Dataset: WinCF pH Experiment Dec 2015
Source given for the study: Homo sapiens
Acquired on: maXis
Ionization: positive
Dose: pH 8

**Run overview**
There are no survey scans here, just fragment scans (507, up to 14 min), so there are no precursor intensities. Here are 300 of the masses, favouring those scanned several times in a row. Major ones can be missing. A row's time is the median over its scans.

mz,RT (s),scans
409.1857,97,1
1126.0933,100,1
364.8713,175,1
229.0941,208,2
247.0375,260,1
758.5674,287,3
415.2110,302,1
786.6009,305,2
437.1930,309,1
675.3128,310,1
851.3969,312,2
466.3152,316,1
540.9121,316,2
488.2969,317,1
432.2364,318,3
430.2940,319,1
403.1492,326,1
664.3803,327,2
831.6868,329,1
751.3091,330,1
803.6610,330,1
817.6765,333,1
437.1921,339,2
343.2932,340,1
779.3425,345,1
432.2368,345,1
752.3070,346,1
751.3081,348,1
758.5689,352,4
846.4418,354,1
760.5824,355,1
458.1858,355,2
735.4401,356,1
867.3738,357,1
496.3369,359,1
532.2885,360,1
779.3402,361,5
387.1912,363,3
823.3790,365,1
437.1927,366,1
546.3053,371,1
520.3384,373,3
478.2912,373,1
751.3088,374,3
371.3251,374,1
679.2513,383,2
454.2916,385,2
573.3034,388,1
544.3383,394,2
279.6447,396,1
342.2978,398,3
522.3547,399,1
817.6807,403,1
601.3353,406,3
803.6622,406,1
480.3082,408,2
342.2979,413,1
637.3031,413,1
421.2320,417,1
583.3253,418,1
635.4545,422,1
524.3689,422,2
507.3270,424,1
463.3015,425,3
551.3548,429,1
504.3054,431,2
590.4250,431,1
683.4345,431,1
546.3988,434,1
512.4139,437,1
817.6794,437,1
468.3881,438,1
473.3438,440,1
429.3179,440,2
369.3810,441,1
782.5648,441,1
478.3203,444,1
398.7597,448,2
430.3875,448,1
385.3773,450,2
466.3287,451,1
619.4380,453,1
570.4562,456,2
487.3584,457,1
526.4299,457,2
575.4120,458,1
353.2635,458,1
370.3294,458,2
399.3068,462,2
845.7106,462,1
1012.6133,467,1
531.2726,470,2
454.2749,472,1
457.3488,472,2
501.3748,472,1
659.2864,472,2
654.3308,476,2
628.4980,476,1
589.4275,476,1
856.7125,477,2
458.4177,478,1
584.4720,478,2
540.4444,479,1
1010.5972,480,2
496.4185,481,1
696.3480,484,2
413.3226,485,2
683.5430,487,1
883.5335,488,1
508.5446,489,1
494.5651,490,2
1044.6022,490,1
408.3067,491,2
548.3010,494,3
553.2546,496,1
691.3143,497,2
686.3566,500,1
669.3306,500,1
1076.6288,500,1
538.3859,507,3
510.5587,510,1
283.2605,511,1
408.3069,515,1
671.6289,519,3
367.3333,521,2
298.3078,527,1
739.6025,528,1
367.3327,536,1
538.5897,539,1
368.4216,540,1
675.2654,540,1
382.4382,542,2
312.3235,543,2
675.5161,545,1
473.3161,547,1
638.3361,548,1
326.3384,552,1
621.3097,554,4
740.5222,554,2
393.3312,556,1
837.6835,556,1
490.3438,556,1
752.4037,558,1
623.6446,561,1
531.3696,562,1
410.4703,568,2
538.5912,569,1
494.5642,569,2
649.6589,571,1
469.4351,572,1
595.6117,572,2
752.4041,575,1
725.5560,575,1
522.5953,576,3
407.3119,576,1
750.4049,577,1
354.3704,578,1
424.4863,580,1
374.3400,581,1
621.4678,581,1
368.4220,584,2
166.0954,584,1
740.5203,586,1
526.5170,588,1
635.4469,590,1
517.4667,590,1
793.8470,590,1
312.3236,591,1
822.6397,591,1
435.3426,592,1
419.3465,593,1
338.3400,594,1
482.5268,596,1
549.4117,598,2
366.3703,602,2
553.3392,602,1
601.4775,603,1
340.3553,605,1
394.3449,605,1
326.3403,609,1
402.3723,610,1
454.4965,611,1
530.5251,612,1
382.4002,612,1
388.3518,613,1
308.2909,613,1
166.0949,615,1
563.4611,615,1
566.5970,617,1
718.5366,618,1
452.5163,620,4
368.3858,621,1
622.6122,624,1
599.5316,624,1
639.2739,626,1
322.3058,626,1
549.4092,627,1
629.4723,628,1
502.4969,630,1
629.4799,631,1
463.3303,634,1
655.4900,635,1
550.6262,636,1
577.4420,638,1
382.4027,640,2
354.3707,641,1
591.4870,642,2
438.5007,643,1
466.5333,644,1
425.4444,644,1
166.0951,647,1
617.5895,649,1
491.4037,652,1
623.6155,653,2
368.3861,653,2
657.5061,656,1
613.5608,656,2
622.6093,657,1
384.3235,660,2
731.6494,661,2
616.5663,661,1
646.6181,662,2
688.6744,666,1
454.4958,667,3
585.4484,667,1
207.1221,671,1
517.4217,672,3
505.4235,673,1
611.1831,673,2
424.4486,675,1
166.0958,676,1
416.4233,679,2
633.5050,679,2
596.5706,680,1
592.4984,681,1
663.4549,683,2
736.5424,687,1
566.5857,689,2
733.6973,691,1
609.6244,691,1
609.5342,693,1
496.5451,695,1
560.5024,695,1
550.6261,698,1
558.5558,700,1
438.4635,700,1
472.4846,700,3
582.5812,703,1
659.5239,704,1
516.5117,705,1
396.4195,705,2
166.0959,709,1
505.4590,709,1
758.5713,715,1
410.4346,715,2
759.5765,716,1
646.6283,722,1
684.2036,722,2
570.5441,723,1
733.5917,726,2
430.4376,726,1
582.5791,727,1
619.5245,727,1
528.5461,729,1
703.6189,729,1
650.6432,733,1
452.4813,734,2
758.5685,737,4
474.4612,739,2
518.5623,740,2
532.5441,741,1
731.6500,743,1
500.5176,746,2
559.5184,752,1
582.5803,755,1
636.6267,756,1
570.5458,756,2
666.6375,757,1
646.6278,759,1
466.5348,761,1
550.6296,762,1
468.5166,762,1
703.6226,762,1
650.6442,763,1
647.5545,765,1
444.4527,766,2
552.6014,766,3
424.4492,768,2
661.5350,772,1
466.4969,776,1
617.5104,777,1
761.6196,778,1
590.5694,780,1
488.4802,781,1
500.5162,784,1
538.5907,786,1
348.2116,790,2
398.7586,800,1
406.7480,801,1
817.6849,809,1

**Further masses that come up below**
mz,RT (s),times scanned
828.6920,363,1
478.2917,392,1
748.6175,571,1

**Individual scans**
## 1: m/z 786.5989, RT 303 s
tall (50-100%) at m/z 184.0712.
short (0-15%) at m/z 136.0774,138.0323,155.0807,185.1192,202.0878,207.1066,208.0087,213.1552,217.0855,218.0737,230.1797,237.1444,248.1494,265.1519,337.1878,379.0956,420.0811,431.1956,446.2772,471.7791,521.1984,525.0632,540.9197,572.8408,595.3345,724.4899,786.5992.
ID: [M+H]+ of PC 36:2, C44H84NO8P (rule-based lipid annotation).
Assigned peaks: 786.5992: C44H85NO8P+ (precursor); 248.1494: C11H22NO5+; 217.0855: C13H13O3+

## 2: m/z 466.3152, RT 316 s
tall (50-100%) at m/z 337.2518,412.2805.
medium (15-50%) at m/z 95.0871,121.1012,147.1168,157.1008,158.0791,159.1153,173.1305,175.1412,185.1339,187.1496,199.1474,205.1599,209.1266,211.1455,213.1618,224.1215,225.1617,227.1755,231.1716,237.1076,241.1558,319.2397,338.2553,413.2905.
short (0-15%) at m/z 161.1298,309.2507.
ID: glycocholic acid, CC(CCC(=O)NCC(=O)O)C1CCC2C3C(O)CC4CC(O)CCC4(C)C3CC(O)C12C or a close isomer (C26H43NO6, [M+H]+).

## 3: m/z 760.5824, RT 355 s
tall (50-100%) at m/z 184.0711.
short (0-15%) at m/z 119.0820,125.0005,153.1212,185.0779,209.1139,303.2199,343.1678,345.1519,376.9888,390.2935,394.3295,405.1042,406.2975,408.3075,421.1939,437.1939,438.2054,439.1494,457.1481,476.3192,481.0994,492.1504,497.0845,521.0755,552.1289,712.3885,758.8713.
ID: Level 3: PC 34:1 | C42H82NO8P | [M+H]+. Only the total of carbons and double bonds is known.
Assigned peaks: 408.3075: C24H42NO4+; 394.3295: C24H44NO3+; 125.0005: C2H6O4P+

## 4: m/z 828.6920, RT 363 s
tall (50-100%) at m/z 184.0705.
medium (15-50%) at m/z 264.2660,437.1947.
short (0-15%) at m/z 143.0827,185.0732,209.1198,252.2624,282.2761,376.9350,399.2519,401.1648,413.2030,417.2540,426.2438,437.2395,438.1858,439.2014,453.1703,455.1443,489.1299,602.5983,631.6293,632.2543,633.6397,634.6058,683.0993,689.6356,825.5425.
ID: A weak lead: SM 42:3;O2, C47H91N2O6P, [M+NH4]+. Estimated probability 0.58.
Assigned peaks: 282.2761: C18H36NO+; 264.2660: C18H34N+

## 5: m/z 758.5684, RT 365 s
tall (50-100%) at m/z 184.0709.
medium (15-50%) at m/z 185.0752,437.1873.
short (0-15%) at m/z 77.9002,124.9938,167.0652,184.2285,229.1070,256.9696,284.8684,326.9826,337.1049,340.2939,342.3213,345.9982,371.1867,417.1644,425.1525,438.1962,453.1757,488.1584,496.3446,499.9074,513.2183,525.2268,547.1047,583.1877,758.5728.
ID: [M+H]+ of PC 34:2, C42H80NO8P (rule-based lipid annotation).

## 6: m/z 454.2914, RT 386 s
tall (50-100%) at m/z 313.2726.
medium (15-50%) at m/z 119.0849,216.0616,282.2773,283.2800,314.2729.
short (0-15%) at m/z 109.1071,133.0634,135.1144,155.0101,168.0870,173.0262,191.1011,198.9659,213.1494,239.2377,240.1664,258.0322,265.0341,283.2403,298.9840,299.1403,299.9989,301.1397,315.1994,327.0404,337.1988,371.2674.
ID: LPE 16:0, C21H44NO7P, [M+H]+; lysophosphatidylethanolamine by its class-specific fragments.
Assigned peaks: 313.2726: C19H37O3+; 301.1397: C11H26O7P+; 282.2773: C18H36NO+; 239.2377: C16H31O+; 216.0616: C5H15NO6P+; 213.1494: C15H19N+•; 155.0101: C3H8O5P+; 133.0634: C9H9O+; 119.0849: C9H11+

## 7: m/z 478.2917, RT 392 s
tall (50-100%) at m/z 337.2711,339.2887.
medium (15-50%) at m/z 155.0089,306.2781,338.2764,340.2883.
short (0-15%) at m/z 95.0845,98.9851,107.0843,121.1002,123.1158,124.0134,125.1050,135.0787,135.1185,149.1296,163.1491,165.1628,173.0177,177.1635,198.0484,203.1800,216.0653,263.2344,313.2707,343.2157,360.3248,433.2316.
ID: Level 3: LPE 18:2 | C23H44NO7P | [M+H]+.
Assigned peaks: 433.2316: C21H38O7P+; 339.2887: C21H39O3+; 337.2711: C21H37O3+; 313.2707: C19H37O3+; 306.2781: C20H36NO+; 263.2344: C18H31O+; 216.0653: C12H10NO3+; 203.1800: C15H23+; 177.1635: C13H21+; 165.1628: C12H21+; 155.0089: C3H8O5P+; 123.1158: C9H15+; 121.1002: C9H13+; 107.0843: C8H11+; 95.0845: C7H11+

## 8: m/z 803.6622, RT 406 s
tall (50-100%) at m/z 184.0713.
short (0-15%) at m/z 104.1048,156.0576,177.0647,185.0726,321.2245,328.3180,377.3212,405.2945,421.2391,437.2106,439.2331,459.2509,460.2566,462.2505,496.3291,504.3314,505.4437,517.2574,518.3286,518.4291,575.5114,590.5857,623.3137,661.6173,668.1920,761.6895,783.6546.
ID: A weak lead: SM 40:0;O4, C45H93N2O8P, [M+H-H2O]+. Estimated probability 0.58.
Assigned peaks: 590.5857: C39H76NO2+; 575.5114: C34H72O4P+; 518.4291: C29H61NO4P+; 328.3180: C20H42NO2+; 177.0647: C9H9N2O2+

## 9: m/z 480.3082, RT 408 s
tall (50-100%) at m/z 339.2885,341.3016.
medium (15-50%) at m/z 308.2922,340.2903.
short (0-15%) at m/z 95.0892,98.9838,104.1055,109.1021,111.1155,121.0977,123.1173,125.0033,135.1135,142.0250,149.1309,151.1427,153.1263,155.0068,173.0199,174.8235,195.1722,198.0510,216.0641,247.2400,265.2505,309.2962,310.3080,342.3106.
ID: LPE 18:1, C23H46NO7P, [M+H]+; lysophosphatidylethanolamine by its class-specific fragments.
Assigned peaks: 341.3016: C21H41O3+; 339.2885: C21H39O3+; 310.3080: C20H40NO+; 308.2922: C20H38NO+; 265.2505: C18H33O+; 247.2400: C18H31+; 198.0510: C5H13NO5P+; 153.1263: C10H17O+; 142.0250: C2H9NO4P+; 123.1173: C9H15+; 111.1155: C8H15+

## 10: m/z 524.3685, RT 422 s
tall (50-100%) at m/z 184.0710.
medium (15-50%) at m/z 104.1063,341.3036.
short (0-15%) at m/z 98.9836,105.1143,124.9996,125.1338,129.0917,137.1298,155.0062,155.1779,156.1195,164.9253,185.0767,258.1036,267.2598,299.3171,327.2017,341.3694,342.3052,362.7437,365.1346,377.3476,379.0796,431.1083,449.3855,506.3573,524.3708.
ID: LPC 18:0, C26H54NO7P, [M+H]+; lysophosphatidylcholine by its class-specific fragments.
Assigned peaks: 524.3708: C26H55NO7P+ (precursor); 341.3036: C21H41O3+; 124.9996: C2H6O4P+; 104.1063: C5H14NO+

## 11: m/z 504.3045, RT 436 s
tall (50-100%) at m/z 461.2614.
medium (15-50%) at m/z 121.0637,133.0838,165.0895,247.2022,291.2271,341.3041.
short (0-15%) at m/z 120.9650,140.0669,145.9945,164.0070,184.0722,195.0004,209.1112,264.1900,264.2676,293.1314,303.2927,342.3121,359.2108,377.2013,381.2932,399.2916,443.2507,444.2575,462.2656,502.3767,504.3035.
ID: Probably LPE 18:0, C23H48NO7P, as [M+Na]+. Estimated probability 0.75.
Assigned peaks: 504.3035: C23H48NNaO7P+ (precursor); 461.2614: C21H43NaO7P+; 443.2507: C21H41NaO6P+; 341.3041: C21H41O3+; 291.2271: C17H32NaO2+; 264.2676: C18H34N+; 247.2022: C15H28NaO+; 165.0895: C10H13O2+; 164.0070: C2H8NNaO4P+; 140.0669: C5H11NNaO2+; 121.0637: C8H9O+

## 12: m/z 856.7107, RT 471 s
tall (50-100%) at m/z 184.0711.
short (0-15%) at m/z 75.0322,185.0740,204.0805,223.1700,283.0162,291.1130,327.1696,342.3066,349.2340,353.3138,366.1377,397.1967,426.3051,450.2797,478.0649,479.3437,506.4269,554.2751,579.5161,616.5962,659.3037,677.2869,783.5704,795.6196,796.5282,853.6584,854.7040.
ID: ether phosphatidylcholine; PC O-42:2; C50H98NO7P; [M+H]+.
Assigned peaks: 349.2340: C21H33O4+; 327.1696: C17H28O4P+; 291.1130: C16H20O3P+; 223.1700: C14H23O2+; 204.0805: C15H10N+

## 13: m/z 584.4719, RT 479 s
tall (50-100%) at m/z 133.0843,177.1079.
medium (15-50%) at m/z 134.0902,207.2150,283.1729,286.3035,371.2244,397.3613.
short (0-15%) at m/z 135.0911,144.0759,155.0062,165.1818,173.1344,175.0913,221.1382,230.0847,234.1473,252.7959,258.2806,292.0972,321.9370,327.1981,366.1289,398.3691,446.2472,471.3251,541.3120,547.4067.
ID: Tentatively CCCCCCCCCCCCCCOCCOCCOCCOCCOCCOCCOCCOCCO or a related isomer (C30H62O9, [M+NH4]+). Some main peaks are unassigned, so the spectrum may be mixed.

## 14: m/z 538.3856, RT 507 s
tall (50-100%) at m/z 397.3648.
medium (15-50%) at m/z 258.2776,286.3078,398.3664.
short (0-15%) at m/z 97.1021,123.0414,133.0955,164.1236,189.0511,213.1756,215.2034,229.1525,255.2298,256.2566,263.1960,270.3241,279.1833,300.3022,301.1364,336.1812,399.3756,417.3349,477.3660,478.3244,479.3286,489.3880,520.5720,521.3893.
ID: Fragments are those of a lysophosphatidylethanolamine. Mass fits LPE 22:0, C27H56NO7P, as [M+H]+.
Assigned peaks: 478.3244: C24H49NO6P+; 477.3660: C26H54O5P+; 397.3648: C25H49O3+; 286.3078: C18H40NO+; 279.1833: C16H25NO3+•; 258.2776: C16H36NO+; 255.2298: C16H31O2+; 189.0511: C4H14O6P+

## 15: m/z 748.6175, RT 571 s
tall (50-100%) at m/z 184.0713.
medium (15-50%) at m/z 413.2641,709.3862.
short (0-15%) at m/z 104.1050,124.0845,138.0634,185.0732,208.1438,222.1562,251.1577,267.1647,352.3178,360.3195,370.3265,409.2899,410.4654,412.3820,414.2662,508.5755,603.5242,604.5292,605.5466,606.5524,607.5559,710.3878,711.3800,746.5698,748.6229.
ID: Level 3: PC O-34:0 | C42H86NO7P | [M+H]+.
Assigned peaks: 748.6229: C42H87NO7P+ (precursor); 605.5466: C39H73O4+; 413.2641: C19H42O7P+

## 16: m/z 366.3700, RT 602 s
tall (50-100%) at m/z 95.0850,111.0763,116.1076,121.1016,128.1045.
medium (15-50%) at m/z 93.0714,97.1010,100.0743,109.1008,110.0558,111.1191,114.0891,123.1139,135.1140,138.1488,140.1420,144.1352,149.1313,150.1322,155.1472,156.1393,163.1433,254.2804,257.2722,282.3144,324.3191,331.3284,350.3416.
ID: Probably FA 24:1 amide, C24H47NO, as [M+H]+. Some main peaks are unassigned, so the spectrum may be mixed.

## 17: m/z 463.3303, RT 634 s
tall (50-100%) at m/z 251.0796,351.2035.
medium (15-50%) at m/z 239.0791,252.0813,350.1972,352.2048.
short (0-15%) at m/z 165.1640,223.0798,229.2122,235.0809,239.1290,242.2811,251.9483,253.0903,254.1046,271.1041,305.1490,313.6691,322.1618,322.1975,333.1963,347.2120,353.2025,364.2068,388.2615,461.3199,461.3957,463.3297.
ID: Tentatively 1,4-bis(octylamino)anthracene-9,10-dione, CCCCCCCCNc1ccc(NCCCCCCCC)c2c1C(=O)c1ccccc1C2=O or a related isomer (C30H42N2O2, [M+H]+). Estimated probability 0.52.
Ranked candidates for C30H42N2O2 [M+H]+: 1,4-bis(octylamino)anthracene-9,10-dione, CCCCCCCCNc1ccc(NCCCCCCCC)c2c1C(=O)c1ccccc1C2=O, p=0.26; 1,4-bis(2-ethylhexylamino)anthracene-9,10-dione, CCCCC(CC)CNc1ccc(NCC(CC)CCCC)c2c1C(=O)c1ccccc1C2=O, p=0.26; none of these, p=0.48
Assigned peaks: 463.3297: C30H43N2O2+ (precursor); 351.2035: C22H27N2O2+; 350.1972: C22H26N2O2+•; 251.0796: C15H11N2O2+; 239.0791: C14H11N2O2+

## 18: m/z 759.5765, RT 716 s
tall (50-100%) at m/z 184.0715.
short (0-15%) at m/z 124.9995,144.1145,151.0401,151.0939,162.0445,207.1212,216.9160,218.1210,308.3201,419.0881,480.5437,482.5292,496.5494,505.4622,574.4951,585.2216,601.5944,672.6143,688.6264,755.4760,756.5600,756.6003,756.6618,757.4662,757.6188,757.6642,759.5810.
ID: A weak lead: SM 40:6;O2, C45H81N2O6P, [M+H-H2O]+. Estimated probability 0.64.
Assigned peaks: 759.5810: C45H80N2O5P+ (precursor); 482.5292: C32H68NO+

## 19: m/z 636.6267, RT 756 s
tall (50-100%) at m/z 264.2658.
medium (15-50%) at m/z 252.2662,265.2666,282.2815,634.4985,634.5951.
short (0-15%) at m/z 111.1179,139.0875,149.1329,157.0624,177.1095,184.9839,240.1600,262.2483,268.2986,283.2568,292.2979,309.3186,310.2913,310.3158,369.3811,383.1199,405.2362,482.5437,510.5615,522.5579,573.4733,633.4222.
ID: Probably Cer 41:1;O2, C41H81NO3, as [M+H]+. Estimated probability 0.75.
Assigned peaks: 522.5579: C35H72NO+; 510.5615: C34H72NO+; 292.2979: C20H38N+; 268.2986: C18H38N+; 264.2658: C18H34N+; 252.2662: C17H34N+; 149.1329: C11H17+

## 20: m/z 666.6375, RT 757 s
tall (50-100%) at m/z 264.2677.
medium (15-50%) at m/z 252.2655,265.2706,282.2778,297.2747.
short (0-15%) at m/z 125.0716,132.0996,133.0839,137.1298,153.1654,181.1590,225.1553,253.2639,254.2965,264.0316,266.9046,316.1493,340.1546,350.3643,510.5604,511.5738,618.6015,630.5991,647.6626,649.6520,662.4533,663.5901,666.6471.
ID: Probably Cer 42:1;O3, C42H83NO4, as [M+H]+. Estimated probability 0.75.
Assigned peaks: 510.5604: C34H72NO+; 282.2778: C18H36NO+; 264.2677: C18H34N+; 181.1590: C12H21O+

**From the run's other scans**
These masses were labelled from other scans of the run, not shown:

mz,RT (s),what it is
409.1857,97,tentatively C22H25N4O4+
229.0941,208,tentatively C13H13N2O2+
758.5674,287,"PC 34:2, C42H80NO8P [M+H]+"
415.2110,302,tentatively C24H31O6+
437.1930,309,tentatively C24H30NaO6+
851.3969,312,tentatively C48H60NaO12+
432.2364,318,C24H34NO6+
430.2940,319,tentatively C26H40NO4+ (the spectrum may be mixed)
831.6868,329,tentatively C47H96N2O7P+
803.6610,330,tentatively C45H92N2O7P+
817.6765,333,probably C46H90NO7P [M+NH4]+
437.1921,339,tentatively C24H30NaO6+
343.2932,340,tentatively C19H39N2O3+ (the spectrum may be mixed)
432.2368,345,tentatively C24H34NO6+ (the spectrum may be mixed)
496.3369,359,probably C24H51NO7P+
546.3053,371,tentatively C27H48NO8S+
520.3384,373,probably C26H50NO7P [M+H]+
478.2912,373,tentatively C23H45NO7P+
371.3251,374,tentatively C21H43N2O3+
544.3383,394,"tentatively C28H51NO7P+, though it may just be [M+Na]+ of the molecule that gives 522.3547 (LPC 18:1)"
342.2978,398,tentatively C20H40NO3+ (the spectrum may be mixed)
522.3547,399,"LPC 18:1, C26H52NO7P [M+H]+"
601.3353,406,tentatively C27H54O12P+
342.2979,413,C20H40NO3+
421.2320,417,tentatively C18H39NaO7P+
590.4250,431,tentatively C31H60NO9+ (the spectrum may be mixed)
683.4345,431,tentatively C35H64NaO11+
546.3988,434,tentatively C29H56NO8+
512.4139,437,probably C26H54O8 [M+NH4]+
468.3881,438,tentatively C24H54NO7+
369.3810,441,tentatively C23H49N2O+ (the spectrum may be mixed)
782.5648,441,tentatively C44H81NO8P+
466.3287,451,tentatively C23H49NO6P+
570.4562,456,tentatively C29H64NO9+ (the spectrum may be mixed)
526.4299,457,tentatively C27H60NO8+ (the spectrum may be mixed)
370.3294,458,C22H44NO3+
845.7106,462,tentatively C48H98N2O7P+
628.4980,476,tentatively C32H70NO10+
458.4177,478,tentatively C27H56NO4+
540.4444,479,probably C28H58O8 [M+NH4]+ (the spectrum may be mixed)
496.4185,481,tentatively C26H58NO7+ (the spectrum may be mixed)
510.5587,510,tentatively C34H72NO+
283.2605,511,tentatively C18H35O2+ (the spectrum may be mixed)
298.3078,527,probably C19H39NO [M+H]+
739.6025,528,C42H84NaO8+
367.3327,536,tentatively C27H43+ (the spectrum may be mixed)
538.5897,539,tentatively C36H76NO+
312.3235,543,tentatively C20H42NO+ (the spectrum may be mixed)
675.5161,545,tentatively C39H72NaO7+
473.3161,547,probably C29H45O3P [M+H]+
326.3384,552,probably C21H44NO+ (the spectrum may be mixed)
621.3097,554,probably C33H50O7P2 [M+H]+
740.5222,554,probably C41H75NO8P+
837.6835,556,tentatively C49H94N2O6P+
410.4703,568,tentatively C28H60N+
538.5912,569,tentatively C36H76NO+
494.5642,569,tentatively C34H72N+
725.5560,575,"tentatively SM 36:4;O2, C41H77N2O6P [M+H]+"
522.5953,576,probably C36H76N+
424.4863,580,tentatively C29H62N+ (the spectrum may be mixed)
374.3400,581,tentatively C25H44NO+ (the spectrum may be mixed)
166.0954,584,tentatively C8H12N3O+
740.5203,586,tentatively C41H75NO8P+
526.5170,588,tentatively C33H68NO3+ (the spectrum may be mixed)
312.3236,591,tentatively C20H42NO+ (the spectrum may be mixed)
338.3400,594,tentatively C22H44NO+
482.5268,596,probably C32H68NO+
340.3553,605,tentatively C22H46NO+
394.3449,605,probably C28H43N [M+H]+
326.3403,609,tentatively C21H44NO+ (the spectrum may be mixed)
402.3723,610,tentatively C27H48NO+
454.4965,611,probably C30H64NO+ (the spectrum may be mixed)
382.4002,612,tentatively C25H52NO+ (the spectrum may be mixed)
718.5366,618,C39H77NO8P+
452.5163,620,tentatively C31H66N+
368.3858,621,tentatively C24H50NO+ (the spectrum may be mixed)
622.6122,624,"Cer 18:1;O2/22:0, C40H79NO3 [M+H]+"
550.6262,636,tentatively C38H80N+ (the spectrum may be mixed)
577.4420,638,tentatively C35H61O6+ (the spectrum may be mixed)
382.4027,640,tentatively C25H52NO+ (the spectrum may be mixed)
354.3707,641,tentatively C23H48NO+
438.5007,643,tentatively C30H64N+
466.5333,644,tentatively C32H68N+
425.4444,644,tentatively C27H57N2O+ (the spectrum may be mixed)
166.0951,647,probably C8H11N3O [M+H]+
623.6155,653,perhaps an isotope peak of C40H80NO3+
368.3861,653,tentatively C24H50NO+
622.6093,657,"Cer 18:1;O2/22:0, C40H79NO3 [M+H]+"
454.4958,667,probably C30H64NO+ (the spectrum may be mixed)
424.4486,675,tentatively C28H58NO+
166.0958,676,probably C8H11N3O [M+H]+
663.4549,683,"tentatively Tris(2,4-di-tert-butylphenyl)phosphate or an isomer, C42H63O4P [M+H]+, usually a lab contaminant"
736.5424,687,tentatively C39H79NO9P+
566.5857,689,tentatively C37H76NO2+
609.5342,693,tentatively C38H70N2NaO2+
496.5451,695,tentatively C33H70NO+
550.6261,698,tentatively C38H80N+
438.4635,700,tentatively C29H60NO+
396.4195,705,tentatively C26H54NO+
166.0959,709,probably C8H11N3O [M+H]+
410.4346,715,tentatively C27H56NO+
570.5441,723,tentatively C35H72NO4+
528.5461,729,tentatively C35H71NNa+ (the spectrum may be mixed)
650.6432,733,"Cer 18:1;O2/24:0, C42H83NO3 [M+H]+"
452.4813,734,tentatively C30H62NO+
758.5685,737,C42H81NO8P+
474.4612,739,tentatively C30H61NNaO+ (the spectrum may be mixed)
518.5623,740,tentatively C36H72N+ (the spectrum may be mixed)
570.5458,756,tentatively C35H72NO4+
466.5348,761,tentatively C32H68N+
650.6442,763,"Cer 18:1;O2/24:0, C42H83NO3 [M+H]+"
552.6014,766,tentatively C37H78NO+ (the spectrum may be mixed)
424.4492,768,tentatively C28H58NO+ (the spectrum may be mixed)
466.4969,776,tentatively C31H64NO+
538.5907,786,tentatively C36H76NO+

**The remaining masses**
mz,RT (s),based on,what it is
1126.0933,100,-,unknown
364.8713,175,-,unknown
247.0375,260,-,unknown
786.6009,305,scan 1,"PC 36:2, C44H84NO8P [M+H]+"
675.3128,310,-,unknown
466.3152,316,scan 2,"likely glycocholic acid or an isomer, C26H43NO6 [M+H]+"
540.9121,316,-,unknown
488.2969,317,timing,probably [M+Na]+ of the molecule that gives 466.3152 (likely glycocholic acid or an isomer)
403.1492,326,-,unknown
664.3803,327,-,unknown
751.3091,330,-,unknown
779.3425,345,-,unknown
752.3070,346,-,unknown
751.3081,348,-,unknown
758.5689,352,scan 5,"PC 34:2, C42H80NO8P [M+H]+"
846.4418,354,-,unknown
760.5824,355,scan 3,"PC 34:1, C42H82NO8P [M+H]+"
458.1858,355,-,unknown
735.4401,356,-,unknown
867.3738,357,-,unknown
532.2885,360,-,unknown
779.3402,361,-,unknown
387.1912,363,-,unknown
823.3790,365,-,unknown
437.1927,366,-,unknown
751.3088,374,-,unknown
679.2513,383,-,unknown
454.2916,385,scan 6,"LPE 16:0, C21H44NO7P [M+H]+"
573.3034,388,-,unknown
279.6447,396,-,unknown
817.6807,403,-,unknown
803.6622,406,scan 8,"tentatively SM 40:0;O4, C45H93N2O8P [M+H-H2O]+"
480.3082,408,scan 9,"LPE 18:1, C23H46NO7P [M+H]+"
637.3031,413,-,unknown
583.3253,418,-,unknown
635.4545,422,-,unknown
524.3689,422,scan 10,"LPC 18:0, C26H54NO7P [M+H]+"
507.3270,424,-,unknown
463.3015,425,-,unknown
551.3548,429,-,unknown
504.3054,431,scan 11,"likely LPE 18:0, C23H48NO7P [M+Na]+"
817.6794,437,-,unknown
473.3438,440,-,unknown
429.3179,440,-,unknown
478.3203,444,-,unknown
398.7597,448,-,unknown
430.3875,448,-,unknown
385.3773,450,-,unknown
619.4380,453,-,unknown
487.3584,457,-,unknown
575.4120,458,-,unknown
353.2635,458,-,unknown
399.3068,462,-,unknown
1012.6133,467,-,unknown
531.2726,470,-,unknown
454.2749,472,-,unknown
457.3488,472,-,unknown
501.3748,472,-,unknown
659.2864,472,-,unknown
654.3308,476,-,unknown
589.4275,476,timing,"probably [M+Na]+ of the molecule that gives 584.4720 (tentatively CCCCCCCCCCCCCCOCCOCCOCCOCCOCCOCCOCCOCCO or an isomer), usually a lab contaminant"
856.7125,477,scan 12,"PC O-42:2, C50H98NO7P [M+H]+"
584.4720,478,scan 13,"tentatively CCCCCCCCCCCCCCOCCOCCOCCOCCOCCOCCOCCOCCO or an isomer, C30H62O9 [M+NH4]+ (the spectrum may be mixed), usually a lab contaminant"
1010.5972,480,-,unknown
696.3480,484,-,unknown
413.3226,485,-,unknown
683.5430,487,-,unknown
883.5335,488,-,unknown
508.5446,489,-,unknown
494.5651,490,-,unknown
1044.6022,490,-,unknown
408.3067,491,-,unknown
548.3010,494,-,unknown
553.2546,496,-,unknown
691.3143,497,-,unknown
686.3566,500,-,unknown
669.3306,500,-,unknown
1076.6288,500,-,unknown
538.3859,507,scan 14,"LPE 22:0, C27H56NO7P [M+H]+"
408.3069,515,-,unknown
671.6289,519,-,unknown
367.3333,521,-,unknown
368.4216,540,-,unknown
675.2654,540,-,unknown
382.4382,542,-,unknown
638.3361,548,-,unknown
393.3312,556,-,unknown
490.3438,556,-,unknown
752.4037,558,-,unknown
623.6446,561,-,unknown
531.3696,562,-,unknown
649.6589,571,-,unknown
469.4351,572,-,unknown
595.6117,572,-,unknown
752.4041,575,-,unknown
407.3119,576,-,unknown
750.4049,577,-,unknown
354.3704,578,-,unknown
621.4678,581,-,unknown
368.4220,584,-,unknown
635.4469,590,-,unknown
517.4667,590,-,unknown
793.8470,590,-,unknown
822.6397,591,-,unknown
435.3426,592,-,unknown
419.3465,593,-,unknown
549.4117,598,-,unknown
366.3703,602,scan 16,"likely FA 24:1 amide, C24H47NO [M+H]+ (the spectrum may be mixed), usually a lab contaminant"
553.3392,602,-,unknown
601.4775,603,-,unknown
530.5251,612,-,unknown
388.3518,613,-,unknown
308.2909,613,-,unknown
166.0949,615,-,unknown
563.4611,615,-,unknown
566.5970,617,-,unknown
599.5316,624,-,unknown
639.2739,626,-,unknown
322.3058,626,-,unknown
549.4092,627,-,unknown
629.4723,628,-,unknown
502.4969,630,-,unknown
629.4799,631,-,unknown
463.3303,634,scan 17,"tentatively 1,4-bis(octylamino)anthracene-9,10-dione or an isomer, C30H42N2O2 [M+H]+, usually a lab contaminant"
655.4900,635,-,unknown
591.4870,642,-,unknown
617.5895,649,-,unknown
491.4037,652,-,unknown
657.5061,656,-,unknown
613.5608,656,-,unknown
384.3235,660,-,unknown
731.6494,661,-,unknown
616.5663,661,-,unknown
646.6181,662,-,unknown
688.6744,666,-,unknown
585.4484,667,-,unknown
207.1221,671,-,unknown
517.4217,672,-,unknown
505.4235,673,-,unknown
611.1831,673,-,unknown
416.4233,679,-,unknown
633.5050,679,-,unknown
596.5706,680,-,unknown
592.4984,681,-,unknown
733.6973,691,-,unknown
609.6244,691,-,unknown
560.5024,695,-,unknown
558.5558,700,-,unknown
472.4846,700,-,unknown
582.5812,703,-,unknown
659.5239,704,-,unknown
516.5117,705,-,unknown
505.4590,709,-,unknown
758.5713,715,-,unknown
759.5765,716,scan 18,"tentatively SM 40:6;O2, C45H81N2O6P [M+H-H2O]+"
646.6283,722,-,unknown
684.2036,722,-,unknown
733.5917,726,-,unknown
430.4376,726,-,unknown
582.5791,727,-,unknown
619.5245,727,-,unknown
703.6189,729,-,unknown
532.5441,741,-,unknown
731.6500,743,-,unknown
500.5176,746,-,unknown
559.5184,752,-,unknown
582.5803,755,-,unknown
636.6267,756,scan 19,"likely Cer 41:1;O2, C41H81NO3 [M+H]+"
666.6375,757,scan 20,"likely Cer 42:1;O3, C42H83NO4 [M+H]+"
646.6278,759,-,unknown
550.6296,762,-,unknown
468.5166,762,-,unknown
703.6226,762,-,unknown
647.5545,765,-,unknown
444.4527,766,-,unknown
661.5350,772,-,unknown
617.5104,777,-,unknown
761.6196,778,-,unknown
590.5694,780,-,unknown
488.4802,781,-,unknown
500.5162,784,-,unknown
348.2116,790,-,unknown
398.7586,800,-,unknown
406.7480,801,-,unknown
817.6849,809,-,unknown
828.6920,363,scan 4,"tentatively SM 42:3;O2, C47H91N2O6P [M+NH4]+"
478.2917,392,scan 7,"LPE 18:2, C23H44NO7P [M+H]+"
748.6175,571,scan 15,"PC O-34:0, C42H86NO7P [M+H]+"

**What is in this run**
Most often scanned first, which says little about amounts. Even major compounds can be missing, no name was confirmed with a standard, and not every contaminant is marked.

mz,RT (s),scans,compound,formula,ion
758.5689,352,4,PC 34:2,C42H80NO8P,[M+H]+
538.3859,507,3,LPE 22:0,C27H56NO7P,[M+H]+
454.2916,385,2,LPE 16:0,C21H44NO7P,[M+H]+
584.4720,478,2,"tentatively CCCCCCCCCCCCCCOCCOCCOCCOCCOCCOCCOCCOCCO or an isomer (the spectrum may be mixed), usually a lab contaminant",C30H62O9,[M+NH4]+
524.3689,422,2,LPC 18:0,C26H54NO7P,[M+H]+
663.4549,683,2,"tentatively Tris(2,4-di-tert-butylphenyl)phosphate or an isomer, usually a lab contaminant",C42H63O4P,[M+H]+
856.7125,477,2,PC O-42:2,C50H98NO7P,[M+H]+
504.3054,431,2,likely LPE 18:0,C23H48NO7P,[M+Na]+
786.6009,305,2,PC 36:2,C44H84NO8P,[M+H]+
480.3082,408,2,LPE 18:1,C23H46NO7P,[M+H]+
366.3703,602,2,"likely FA 24:1 amide (the spectrum may be mixed), usually a lab contaminant",C24H47NO,[M+H]+
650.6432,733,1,Cer 18:1;O2/24:0,C42H83NO3,[M+H]+
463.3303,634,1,"tentatively 1,4-bis(octylamino)anthracene-9,10-dione or an isomer, usually a lab contaminant",C30H42N2O2,[M+H]+
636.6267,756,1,likely Cer 41:1;O2,C41H81NO3,[M+H]+
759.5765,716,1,tentatively SM 40:6;O2,C45H81N2O6P,[M+H-H2O]+
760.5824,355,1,PC 34:1,C42H82NO8P,[M+H]+
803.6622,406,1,tentatively SM 40:0;O4,C45H93N2O8P,[M+H-H2O]+
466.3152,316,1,likely glycocholic acid or an isomer,C26H43NO6,[M+H]+
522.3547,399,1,LPC 18:1,C26H52NO7P,[M+H]+
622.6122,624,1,Cer 18:1;O2/22:0,C40H79NO3,[M+H]+
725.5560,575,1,tentatively SM 36:4;O2,C41H77N2O6P,[M+H]+
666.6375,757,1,likely Cer 42:1;O3,C42H83NO4,[M+H]+
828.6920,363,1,tentatively SM 42:3;O2,C47H91N2O6P,[M+NH4]+
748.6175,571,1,PC O-34:0,C42H86NO7P,[M+H]+
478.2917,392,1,LPE 18:2,C23H44NO7P,[M+H]+